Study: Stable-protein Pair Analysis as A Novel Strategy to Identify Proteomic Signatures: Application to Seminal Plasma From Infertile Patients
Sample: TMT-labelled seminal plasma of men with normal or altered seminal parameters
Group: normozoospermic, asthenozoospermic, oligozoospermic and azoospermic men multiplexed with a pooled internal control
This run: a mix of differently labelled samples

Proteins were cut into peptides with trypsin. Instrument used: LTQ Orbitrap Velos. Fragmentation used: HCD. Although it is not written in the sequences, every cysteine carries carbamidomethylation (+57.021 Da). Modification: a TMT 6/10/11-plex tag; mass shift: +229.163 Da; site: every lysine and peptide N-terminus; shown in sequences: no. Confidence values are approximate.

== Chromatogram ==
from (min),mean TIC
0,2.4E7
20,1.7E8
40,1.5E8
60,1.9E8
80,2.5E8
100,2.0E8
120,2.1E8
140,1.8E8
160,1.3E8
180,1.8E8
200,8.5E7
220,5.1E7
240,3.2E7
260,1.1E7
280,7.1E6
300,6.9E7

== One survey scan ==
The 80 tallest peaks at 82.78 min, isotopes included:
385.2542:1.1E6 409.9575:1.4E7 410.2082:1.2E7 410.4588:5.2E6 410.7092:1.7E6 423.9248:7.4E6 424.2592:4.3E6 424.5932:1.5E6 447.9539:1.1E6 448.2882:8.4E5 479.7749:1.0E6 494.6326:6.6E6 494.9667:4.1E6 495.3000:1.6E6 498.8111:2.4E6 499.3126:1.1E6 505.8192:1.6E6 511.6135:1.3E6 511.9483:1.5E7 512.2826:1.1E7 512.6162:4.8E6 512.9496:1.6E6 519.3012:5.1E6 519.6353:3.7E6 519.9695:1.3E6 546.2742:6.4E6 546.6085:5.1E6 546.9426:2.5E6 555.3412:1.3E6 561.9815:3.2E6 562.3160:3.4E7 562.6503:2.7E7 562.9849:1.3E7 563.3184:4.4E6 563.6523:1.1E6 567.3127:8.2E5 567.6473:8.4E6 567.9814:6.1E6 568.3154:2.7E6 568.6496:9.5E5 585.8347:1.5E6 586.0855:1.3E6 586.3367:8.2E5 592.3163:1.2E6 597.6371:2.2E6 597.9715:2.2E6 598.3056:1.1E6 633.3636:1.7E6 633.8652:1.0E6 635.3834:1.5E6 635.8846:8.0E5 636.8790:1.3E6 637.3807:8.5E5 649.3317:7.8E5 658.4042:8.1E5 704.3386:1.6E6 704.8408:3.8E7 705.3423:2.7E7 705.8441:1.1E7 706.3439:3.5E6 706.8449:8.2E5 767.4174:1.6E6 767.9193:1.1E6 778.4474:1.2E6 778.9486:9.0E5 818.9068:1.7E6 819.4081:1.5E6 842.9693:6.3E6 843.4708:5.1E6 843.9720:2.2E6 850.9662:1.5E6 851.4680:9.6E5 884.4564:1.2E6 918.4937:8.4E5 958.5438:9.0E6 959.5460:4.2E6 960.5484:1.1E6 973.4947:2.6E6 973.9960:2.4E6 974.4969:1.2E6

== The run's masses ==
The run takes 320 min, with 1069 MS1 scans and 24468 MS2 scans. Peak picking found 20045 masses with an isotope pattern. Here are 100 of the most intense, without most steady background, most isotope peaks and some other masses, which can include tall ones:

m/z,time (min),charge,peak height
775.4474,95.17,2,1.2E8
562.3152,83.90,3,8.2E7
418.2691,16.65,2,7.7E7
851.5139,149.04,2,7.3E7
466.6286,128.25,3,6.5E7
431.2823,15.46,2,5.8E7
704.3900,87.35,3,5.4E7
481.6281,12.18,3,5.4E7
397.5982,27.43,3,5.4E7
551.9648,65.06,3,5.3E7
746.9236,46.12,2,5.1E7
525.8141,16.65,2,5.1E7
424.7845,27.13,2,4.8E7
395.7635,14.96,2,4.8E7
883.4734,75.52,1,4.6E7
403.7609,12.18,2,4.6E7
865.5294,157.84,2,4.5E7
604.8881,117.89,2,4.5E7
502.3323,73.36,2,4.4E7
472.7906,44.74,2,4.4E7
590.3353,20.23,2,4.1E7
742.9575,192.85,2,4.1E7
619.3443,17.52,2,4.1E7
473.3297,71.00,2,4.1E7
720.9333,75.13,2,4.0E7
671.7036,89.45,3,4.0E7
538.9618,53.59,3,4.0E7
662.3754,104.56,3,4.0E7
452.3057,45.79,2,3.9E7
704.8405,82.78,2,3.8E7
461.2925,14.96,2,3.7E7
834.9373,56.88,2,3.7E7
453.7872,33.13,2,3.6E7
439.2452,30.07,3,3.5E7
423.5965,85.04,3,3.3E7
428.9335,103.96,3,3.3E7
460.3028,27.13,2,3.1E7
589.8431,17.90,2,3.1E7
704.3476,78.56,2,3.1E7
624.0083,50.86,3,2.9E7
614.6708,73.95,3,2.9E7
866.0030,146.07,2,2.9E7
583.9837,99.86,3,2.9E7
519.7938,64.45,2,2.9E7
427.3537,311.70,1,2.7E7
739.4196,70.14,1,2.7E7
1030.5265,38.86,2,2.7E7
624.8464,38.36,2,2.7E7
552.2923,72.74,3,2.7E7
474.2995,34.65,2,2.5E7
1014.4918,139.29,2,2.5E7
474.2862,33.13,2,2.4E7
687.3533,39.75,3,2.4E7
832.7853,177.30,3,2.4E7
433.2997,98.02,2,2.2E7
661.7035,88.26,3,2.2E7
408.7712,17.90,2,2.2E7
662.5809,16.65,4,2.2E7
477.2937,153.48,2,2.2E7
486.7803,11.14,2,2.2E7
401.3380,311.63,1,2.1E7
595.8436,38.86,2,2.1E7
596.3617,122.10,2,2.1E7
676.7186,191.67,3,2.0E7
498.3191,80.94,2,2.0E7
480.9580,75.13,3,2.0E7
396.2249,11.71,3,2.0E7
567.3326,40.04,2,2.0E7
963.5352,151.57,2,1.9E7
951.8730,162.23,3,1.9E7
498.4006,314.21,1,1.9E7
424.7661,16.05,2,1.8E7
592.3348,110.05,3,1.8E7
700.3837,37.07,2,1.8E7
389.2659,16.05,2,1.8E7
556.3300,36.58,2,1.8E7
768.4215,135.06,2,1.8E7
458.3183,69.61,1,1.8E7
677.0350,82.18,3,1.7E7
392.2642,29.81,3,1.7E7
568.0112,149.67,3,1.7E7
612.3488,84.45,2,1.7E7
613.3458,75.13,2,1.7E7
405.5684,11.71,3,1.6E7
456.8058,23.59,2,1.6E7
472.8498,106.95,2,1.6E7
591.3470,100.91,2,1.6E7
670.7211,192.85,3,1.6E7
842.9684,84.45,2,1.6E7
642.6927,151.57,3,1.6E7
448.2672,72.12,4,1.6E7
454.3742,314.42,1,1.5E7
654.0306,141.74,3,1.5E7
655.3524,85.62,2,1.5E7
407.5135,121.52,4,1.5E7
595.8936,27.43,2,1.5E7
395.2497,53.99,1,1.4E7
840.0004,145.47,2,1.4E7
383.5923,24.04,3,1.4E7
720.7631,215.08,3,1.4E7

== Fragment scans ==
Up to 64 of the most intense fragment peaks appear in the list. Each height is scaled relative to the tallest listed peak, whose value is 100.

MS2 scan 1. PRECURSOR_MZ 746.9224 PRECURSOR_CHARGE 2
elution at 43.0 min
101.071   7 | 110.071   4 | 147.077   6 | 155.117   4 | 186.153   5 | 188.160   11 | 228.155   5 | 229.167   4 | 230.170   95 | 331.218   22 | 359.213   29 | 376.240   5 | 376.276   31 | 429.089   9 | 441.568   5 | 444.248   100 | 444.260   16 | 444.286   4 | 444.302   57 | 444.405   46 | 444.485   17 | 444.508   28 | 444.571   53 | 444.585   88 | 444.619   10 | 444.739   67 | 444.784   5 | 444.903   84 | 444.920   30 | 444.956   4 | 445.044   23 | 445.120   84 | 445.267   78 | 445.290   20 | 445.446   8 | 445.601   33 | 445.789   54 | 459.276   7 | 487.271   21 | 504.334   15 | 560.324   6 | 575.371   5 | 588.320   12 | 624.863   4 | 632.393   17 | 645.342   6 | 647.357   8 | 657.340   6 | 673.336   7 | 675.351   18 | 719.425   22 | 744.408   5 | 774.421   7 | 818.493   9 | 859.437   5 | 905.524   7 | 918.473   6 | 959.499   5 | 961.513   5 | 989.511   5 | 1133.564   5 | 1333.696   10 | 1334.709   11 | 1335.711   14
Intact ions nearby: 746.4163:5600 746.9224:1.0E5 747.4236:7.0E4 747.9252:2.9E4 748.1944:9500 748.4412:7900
Suggested sequence: EQTSVSGAQK
How sure: firm
Next best: none
Protein: Semenogelin-1 (SEMG1, P04279)
Peak assignments:
376.28,y1
504.33,y2
575.37,y3
632.39,y4
719.43,y5
818.49,y6
905.52,y7
359.21,b1
487.27,b2
588.32,b3
675.35,b4
774.42,b5
918.47,b7
989.51,b8
444.26,y7-H2O++
657.34,b4-H2O
331.22,a1
459.28,a2
560.32,a3
647.36,a4
961.51,a8
101.07,immonium Q
230.17,whole tag

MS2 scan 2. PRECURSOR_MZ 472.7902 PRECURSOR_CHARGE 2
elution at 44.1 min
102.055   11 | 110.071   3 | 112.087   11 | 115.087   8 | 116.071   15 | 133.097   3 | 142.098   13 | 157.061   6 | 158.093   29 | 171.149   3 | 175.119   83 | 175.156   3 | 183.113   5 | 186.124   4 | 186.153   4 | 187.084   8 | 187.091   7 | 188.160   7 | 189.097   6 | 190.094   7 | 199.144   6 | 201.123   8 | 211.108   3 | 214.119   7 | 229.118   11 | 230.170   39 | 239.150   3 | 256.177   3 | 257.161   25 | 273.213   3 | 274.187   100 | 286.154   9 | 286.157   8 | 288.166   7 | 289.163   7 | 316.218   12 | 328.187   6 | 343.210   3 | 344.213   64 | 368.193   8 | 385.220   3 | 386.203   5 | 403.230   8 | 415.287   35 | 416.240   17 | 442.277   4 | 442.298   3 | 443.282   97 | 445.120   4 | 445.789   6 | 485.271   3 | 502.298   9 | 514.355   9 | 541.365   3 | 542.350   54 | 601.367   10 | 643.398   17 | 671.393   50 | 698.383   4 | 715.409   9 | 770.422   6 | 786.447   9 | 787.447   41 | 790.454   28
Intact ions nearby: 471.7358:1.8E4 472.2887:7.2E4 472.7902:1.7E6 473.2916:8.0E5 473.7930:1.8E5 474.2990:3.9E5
Suggested sequence: GGVVLDR
How sure: good
Next best: none
Protein: Dynein axonemal heavy chain 2 (DNAH2, Q9P225)
Peak assignments:
175.12,y1
403.23,y3
502.30,y4
601.37,y5
344.21,b2
443.28,b3
542.35,b4
158.09,y1-NH3
385.22,y3-H2O
386.20,y3-NH3
485.27,y4-NH3
316.22,a2
415.29,a3
514.36,a4
171.15,internal-VV-CO
199.14,internal-VV
201.12,internal-LD-CO
229.12,internal-LD
328.19,internal-VLD
112.09,immonium R-NH3
230.17,whole tag

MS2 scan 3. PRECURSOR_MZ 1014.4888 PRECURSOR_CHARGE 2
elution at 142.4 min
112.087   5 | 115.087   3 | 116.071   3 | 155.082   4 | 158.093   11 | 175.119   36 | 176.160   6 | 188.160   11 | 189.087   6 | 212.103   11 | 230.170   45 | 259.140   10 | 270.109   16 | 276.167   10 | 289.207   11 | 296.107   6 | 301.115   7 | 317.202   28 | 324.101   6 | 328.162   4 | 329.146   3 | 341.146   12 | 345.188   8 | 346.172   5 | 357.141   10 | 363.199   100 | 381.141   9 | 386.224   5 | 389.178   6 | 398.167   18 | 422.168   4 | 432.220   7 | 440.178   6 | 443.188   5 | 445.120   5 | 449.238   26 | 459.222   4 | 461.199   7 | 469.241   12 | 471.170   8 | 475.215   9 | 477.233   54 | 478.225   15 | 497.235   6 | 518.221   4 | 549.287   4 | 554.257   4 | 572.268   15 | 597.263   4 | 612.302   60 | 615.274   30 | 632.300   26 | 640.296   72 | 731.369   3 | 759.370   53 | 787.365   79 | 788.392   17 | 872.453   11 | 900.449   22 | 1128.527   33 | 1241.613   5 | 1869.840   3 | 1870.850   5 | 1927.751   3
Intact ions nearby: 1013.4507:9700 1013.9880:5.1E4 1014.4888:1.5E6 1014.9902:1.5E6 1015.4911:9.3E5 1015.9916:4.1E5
Suggested sequence: SCYFIPNEGVPGDSTR
How sure: firm
Next best: none
Protein: Beta-microseminoprotein (MSMB, P08118)
Peak assignments:
175.12,y1
276.17,y2
363.20,y3
478.23,y4
632.30,y6
731.37,y7
788.39,y8
459.22,y9++
1128.53,y11
1241.61,y12
317.20,b1
477.23,b2
640.30,b3
787.37,b4
900.45,b5
158.09,y1-NH3
259.14,y2-NH3
345.19,y3-H2O
346.17,y3-NH3
461.20,y4-NH3
518.22,y5-NH3
615.27,y6-NH3
289.21,a1
449.24,a2
612.30,a3
759.37,a4
872.45,a5
155.08,internal-PG
189.09,internal-ST
212.10,internal-PN
270.11,internal-PGD
296.11,internal-CY-CO
301.12,internal-NEG
324.10,internal-CY
341.15,internal-PNE
357.14,internal-PGDS
398.17,internal-PNEG
471.17,internal-CYF
497.24,internal-PNEGV
112.09,immonium R-NH3
230.17,whole tag

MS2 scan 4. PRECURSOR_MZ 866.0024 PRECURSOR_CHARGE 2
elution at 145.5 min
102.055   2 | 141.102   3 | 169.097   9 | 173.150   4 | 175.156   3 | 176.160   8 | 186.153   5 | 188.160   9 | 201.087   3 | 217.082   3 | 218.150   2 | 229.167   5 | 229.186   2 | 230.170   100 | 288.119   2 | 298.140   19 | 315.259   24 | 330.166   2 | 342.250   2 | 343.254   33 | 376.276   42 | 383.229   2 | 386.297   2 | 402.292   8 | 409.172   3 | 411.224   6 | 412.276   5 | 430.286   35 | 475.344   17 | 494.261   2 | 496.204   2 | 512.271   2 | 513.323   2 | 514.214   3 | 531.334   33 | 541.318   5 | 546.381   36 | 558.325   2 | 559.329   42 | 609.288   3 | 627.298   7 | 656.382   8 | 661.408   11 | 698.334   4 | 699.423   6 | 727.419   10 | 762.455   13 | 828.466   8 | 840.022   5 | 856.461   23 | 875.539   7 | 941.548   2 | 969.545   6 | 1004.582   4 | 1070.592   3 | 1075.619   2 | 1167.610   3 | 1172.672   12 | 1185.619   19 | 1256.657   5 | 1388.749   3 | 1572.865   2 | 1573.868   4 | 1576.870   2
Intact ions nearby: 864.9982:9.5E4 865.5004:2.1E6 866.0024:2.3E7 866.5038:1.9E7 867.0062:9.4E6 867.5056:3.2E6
Suggested sequence: LSEPAELTDAVK
How sure: firm
Next best: none
Protein: Prostate-specific antigen (KLK3, P07288)
Peak assignments:
376.28,y1
475.34,y2
546.38,y3
661.41,y4
762.46,y5
875.54,y6
1004.58,y7
1075.62,y8
1172.67,y9
1388.75,y11
343.25,b1
430.29,b2
559.33,b3
656.38,b4
727.42,b5
856.46,b6
969.55,b7
1070.59,b8
1185.62,b9
1256.66,b10
412.28,b2-H2O
541.32,b3-H2O
1167.61,b9-H2O
315.26,a1
402.29,a2
531.33,a3
699.42,a5
828.47,a6
941.55,a7
141.10,internal-PA-CO
169.10,internal-PA
201.09,internal-AE
217.08,internal-SE
288.12,internal-TDA
298.14,internal-EPA
330.17,internal-LTD
411.22,internal-PAEL
512.27,internal-PAELT
627.30,internal-PAELTD
102.06,immonium E
230.17,whole tag

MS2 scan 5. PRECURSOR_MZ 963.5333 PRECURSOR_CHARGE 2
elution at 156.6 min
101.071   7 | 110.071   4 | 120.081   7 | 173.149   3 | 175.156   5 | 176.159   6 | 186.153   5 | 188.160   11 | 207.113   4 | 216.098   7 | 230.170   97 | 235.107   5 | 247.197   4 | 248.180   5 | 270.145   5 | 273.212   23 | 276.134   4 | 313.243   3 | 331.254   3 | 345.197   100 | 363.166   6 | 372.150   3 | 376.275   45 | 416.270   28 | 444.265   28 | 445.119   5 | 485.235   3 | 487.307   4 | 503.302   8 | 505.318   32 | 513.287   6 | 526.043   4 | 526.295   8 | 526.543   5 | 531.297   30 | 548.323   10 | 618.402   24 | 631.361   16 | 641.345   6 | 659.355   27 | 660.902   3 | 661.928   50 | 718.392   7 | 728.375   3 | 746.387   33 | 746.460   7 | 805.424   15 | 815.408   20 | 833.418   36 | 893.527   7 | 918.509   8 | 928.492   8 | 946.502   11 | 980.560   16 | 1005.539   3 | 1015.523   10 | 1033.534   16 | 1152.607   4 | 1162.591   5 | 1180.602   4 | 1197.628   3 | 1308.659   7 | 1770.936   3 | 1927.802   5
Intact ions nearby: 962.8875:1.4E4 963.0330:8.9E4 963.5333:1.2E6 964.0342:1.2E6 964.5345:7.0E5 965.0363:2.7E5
Suggested sequence: DVSQSSISFQIEK
How sure: firm
Next best: none
Protein: Semenogelin-2 (SEMG2, Q02383)
Peak assignments:
376.28,y1
505.32,y2
618.40,y3
746.46,y4
893.53,y5
980.56,y6
345.20,b1
444.27,b2
531.30,b3
659.36,b4
746.39,b5
833.42,b6
946.50,b7
1033.53,b8
1180.60,b9
1308.66,b10
487.31,y2-H2O
513.29,b3-H2O
641.35,b4-H2O
728.38,b5-H2O
815.41,b6-H2O
928.49,b7-H2O
1015.52,b8-H2O
1162.59,b9-H2O
416.27,a2
503.30,a3
631.36,a4
718.39,a5
805.42,a6
918.51,a7
1005.54,a8
1152.61,a9
207.11,internal-SF-CO
216.10,internal-SQ
235.11,internal-SF
276.13,internal-FQ
363.17,internal-SFQ
101.07,immonium Q
120.08,immonium F
230.17,whole tag

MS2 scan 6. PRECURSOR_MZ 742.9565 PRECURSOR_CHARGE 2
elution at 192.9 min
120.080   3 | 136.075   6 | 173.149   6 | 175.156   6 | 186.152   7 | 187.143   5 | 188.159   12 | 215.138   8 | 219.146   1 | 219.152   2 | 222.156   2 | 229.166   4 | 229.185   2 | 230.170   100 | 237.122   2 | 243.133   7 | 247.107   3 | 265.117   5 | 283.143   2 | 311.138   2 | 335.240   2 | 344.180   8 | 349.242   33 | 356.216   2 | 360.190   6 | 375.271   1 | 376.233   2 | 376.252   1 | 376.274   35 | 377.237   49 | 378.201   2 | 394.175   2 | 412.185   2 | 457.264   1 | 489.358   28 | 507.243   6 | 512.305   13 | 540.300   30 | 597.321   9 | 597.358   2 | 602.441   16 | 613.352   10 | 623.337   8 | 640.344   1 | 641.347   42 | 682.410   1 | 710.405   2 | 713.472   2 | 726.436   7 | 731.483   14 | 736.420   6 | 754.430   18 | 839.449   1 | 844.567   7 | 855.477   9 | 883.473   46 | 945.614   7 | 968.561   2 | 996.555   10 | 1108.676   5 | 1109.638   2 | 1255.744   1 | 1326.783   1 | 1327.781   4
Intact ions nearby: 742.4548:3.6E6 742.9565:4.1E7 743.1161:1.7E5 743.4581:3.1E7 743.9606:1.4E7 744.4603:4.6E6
Suggested sequence: FYTIEILK
How sure: good
Next best: none
Protein: Prolactin-inducible protein (PIP, P12273)
Peak assignments:
376.27,y1
489.36,y2
602.44,y3
731.48,y4
844.57,y5
945.61,y6
1108.68,y7
377.24,b1
540.30,b2
641.35,b3
754.43,b4
883.47,b5
996.56,b6
1109.64,b7
713.47,y4-H2O
623.34,b3-H2O
736.42,b4-H2O
349.24,a1
512.31,a2
613.35,a3
726.44,a4
855.48,a5
968.56,a6
187.14,internal-TI-CO
215.14,internal-TI
237.12,internal-YT-CO
243.13,internal-IE
247.11,internal-YT-H2O
265.12,internal-YT
344.18,internal-TIE
356.22,internal-IEI
360.19,internal-YTI-H2O
378.20,internal-YTI
457.26,internal-TIEI
507.24,internal-YTIE
120.08,immonium F
136.08,immonium Y
230.17,whole tag

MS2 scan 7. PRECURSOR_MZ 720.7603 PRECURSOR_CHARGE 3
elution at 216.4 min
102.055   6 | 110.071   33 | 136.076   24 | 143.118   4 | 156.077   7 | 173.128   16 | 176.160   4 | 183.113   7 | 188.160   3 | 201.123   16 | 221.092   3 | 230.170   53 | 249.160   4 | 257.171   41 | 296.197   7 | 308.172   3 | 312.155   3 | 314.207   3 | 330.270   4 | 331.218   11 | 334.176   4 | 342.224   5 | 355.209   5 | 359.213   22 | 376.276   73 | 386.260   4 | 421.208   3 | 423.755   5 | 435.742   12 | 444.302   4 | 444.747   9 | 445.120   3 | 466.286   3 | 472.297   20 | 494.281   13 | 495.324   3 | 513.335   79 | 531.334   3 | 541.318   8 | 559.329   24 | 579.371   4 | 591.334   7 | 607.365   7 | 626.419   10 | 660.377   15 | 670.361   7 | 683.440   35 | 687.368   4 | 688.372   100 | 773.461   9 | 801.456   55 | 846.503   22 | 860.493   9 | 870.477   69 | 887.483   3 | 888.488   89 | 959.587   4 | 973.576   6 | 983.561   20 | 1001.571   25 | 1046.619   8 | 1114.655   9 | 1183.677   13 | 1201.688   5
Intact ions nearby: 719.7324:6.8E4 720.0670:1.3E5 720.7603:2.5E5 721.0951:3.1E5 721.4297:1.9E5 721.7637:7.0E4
Suggested sequence: ELSELSLLSLYGIHK
How sure: firm
Next best: none
Protein: Prostatic acid phosphatase (ACP3, P15309)
Peak assignments:
376.28,y1
513.34,y2
257.17,y2++
626.42,y3
683.44,y4
342.22,y4++
846.50,y5
423.76,y5++
959.59,y6
1046.62,y7
359.21,b1
472.30,b2
559.33,b3
688.37,b4
801.46,b5
888.49,b6
1001.57,b7
1114.66,b8
1201.69,b9
495.32,y2-H2O
541.32,b3-H2O
670.36,b4-H2O
870.48,b6-H2O
983.56,b7-H2O
1183.68,b9-H2O
331.22,a1
444.30,a2
531.33,a3
660.38,a4
773.46,a5
860.49,a6
973.58,a7
173.13,internal-LS-CO
183.11,internal-LS-H2O
201.12,internal-LS
221.09,internal-YG
296.20,internal-LSL-H2O
308.17,internal-GIH
314.21,internal-LSL
334.18,internal-LYG
421.21,internal-SLYG
102.06,immonium E
110.07,immonium H
136.08,immonium Y
230.17,whole tag

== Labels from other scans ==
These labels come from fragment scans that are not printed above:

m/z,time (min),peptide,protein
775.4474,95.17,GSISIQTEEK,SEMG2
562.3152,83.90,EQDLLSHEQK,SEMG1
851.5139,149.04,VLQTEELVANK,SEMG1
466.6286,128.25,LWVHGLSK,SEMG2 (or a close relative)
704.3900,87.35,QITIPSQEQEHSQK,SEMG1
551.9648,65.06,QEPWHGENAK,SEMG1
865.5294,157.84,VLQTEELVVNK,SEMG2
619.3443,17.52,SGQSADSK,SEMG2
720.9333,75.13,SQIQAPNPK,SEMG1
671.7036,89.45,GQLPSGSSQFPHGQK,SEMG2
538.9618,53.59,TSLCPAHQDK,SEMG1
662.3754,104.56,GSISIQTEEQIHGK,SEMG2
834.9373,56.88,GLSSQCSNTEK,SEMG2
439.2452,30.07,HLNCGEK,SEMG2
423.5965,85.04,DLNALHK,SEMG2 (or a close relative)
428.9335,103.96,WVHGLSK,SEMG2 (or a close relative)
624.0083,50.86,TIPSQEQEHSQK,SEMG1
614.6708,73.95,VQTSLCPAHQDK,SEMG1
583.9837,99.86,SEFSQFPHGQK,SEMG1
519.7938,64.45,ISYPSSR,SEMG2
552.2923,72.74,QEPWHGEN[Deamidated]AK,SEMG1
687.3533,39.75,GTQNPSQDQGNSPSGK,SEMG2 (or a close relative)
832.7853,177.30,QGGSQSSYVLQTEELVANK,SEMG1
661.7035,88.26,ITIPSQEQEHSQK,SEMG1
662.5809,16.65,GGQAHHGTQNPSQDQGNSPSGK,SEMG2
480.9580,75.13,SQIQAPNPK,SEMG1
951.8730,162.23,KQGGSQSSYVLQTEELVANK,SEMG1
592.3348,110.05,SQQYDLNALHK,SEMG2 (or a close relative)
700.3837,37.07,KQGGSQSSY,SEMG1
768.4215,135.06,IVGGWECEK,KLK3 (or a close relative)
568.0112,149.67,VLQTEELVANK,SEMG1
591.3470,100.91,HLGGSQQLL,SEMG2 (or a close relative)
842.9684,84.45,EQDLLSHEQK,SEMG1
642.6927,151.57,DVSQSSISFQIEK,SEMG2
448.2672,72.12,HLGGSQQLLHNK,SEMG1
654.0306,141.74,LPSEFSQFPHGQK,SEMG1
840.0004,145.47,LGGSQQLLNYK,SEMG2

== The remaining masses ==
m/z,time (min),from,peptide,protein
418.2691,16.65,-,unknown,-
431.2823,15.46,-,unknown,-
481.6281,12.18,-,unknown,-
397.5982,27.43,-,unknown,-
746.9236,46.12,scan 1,EQTSVSGAQK,SEMG1
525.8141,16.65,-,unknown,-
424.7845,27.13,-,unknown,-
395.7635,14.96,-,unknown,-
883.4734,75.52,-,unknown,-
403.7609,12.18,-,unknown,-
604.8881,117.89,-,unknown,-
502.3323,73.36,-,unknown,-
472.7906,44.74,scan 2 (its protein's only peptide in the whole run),GGVVLDR,DNAH2 (rests on one peptide)
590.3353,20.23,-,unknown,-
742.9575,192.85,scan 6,FYTIEILK,PIP
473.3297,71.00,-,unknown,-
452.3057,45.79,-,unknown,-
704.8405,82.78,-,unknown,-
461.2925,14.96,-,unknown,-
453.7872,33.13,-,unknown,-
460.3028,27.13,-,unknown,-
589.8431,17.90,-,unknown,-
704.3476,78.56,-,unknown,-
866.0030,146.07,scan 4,LSEPAELTDAVK,KLK3
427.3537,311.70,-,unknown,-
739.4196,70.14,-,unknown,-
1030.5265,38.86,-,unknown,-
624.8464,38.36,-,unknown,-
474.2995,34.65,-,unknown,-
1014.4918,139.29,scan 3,SCYFIPNEGVPGDSTR,MSMB
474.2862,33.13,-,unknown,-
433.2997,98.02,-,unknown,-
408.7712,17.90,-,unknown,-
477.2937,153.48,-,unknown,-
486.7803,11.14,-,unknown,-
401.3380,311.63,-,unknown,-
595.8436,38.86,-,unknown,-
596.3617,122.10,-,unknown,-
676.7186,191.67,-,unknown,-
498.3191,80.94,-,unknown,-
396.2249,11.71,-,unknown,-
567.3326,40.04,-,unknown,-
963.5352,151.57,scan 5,DVSQSSISFQIEK,SEMG2
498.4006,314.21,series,"likely a PEG-type polymer or detergent, one of a series with steps of C2H4O",-
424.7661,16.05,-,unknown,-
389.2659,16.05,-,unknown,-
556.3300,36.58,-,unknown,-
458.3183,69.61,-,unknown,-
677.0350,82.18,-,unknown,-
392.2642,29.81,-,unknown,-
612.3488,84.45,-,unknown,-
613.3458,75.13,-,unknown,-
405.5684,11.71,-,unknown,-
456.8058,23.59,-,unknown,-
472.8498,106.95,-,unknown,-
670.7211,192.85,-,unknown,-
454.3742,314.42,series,"likely a PEG-type polymer or detergent, one of a series with steps of C2H4O",-
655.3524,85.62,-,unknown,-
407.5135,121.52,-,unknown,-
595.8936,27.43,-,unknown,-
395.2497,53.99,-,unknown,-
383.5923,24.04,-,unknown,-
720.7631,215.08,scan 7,ELSELSLLSLYGIHK,ACP3

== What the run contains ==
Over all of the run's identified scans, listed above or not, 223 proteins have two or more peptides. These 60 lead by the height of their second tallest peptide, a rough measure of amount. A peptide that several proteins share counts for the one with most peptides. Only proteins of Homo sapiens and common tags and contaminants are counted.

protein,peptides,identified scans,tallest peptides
"Semenogelin-1 (SEMG1, P04279)",127,1310,8.2E7 7.3E7 5.4E7
"Semenogelin-2 (SEMG2, Q02383)",213,1452,1.2E8 6.5E7 6.2E7
"Prostate-specific antigen (KLK3, P07288)",71,192,2.9E7 1.8E7 1.2E7
"Prostatic acid phosphatase (ACP3, P15309)",67,313,1.4E7 1.4E7 1.3E7
"Prolactin-inducible protein (PIP, P12273)",31,228,4.1E7 1.3E7 1.2E7
"Beta-microseminoprotein (MSMB, P08118)",16,86,2.5E7 1.2E7 4.8E6
"Clusterin (CLU, P10909)",35,141,2.1E7 1.1E7 1.0E7
"Albumin (ALB, P02768)",114,394,1.5E7 9.3E6 8.7E6
"Fibronectin (FN1, P02751)",151,279,7.6E6 5.8E6 4.8E6
"Lactotransferrin (LTF, P02788)",68,149,5.3E6 4.7E6 4.5E6
"Beta-2-microglobulin (B2M, P61769)",11,18,7.2E6 4.4E6 6.4E5
"Mucin-6 (MUC6, Q6W4X9)",101,193,4.3E6 3.5E6 3.2E6
"Glycodelin (PAEP, P09466)",17,37,4.2E6 3.4E6 2.4E6
"Alpha-1-acid glycoprotein 1 (ORM1, P02763)",17,33,4.9E6 3.4E6 2.7E6
"NPC intracellular cholesterol transporter 2 (NPC2, P61916)",10,30,9.1E6 3.1E6 3.0E6
"WAP four-disulfide core domain protein 2 (WFDC2, Q14508)",11,20,2.2E6 1.8E6 8.3E5
"Zinc-alpha-2-glycoprotein (AZGP1, P25311)",25,52,2.6E6 1.6E6 1.4E6
"Cystatin-C (CST3, P01034)",10,19,2.5E6 1.6E6 4.8E5
"Carboxypeptidase E (CPE, P16870)",40,71,1.4E6 1.3E6 1.2E6
"Antileukoproteinase (SLPI, P03973)",15,19,1.9E6 1.3E6 9.5E5
"Prosaposin (PSAP, P07602)",32,64,1.6E6 1.2E6 1.2E6
"Cystatin-S (CST4, P01036)",13,28,5.5E6 1.2E6 1.1E6
"Metalloproteinase inhibitor 1 (TIMP1, P01033)",15,18,2.0E6 1.2E6 1.1E6
"Cysteine-rich secretory protein 1 (CRISP1, P54107)",11,23,1.0E6 9.4E5 6.8E5
"Extracellular matrix protein 1 (ECM1, Q16610)",18,24,1.1E6 6.8E5 5.1E5
"Lipoprotein lipase (LPL, P06858)",8,9,8.8E5 6.0E5 1.8E5
"Aminopeptidase N (ANPEP, P15144)",40,59,6.3E5 5.9E5 5.6E5
"Serine protease inhibitor Kazal-type 2 (SPINK2, P20155)",5,7,1.6E6 5.4E5 5.9E4
"Alpha-1-antitrypsin (SERPINA1, P01009)",22,25,5.4E5 4.9E5 4.3E5
"Ubiquitin-ribosomal protein eL40 fusion protein (UBA52, P62987) (or a close relative)",6,8,6.4E5 4.8E5 3.6E5
"Trypsin (P00761, Sus scrofa), a common contaminant",3,5,7.3E6 4.8E5 1.5E5
"Galectin-3-binding protein (LGALS3BP, Q08380)",22,32,4.8E5 4.7E5 4.5E5
"Cathepsin D (CTSD, P07339)",13,14,5.7E5 4.2E5 3.1E5
"Isocitrate dehydrogenase [NADP] cytoplasmic (IDH1, O75874)",16,18,5.3E5 3.9E5 3.4E5
"Phosphatidylethanolamine-binding protein 4 (PEBP4, Q96S96)",6,8,9.7E5 3.9E5 2.2E5
"Nucleobindin-2 (NUCB2, P80303)",15,17,4.2E5 3.8E5 3.2E5
"Actin, cytoplasmic 2 (ACTG1, P63261) (or a close relative)",10,12,4.8E5 3.8E5 2.5E5
"Heat shock cognate 71 kDa protein (HSPA8, P11142)",6,6,4.3E5 3.7E5 8.8E4
"Serotransferrin (TF, P02787)",20,28,4.0E5 3.5E5 2.8E5
"Ribonuclease T2 (RNASET2, O00584)",10,13,4.9E5 3.5E5 3.0E5
"Plasma serine protease inhibitor (SERPINA5, P05154)",9,15,4.6E5 3.4E5 1.7E5
"Alpha-1-acid glycoprotein 2 (ORM2, P19652)",5,7,1.3E6 3.2E5 1.3E5
"Kallikrein-11 (KLK11, Q9UBX7)",6,6,4.9E5 3.2E5 2.7E5
"Cathelicidin antimicrobial peptide (CAMP, P49913)",9,11,6.0E5 3.1E5 3.0E5
"Cysteine-rich secretory protein 3 (CRISP3, P54108)",5,8,7.6E5 3.1E5 1.3E5
"Protein-glutamine gamma-glutamyltransferase 4 (TGM4, P49221)",29,41,3.4E5 2.9E5 2.8E5
"Prostaglandin-H2 D-isomerase (PTGDS, P41222)",9,10,5.1E5 2.9E5 1.7E5
"Prostate and testis expressed protein 4 (PATE4, P0C8F1)",2,2,3.1E5 2.8E5
"Neprilysin (MME, P08473)",19,24,2.6E5 2.5E5 2.3E5
"Creatine kinase B-type (CKB, P12277)",9,12,2.8E5 2.4E5 1.4E5
Immunoglobulin gamma-1 heavy chain (P0DOX5) (or a close relative),7,12,4.2E5 2.3E5 1.6E5
"Acyl-CoA-binding protein (DBI, P07108)",5,6,5.5E5 2.1E5 9.3E4
"CD59 glycoprotein (CD59, P13987)",3,4,2.2E5 2.1E5 1.7E5
"Trefoil factor 3 (TFF3, Q07654)",2,2,3.3E5 2.1E5
"Metalloproteinase inhibitor 2 (TIMP2, P16035)",8,9,3.4E5 2.0E5 1.8E5
"Immunoglobulin kappa constant (IGKC, P01834) (or a close relative)",6,12,2.7E5 1.9E5 9.9E4
"Beta-hexosaminidase subunit beta (HEXB, P07686)",9,10,2.1E5 1.9E5 1.9E5
"Peptidyl-prolyl cis-trans isomerase B (PPIB, P23284)",8,9,4.8E5 1.9E5 1.9E5
"Testican-1 (SPOCK1, Q08629)",5,6,2.6E5 1.9E5 1.2E5
"Cathepsin B (CTSB, P07858)",8,9,1.9E5 1.8E5 1.8E5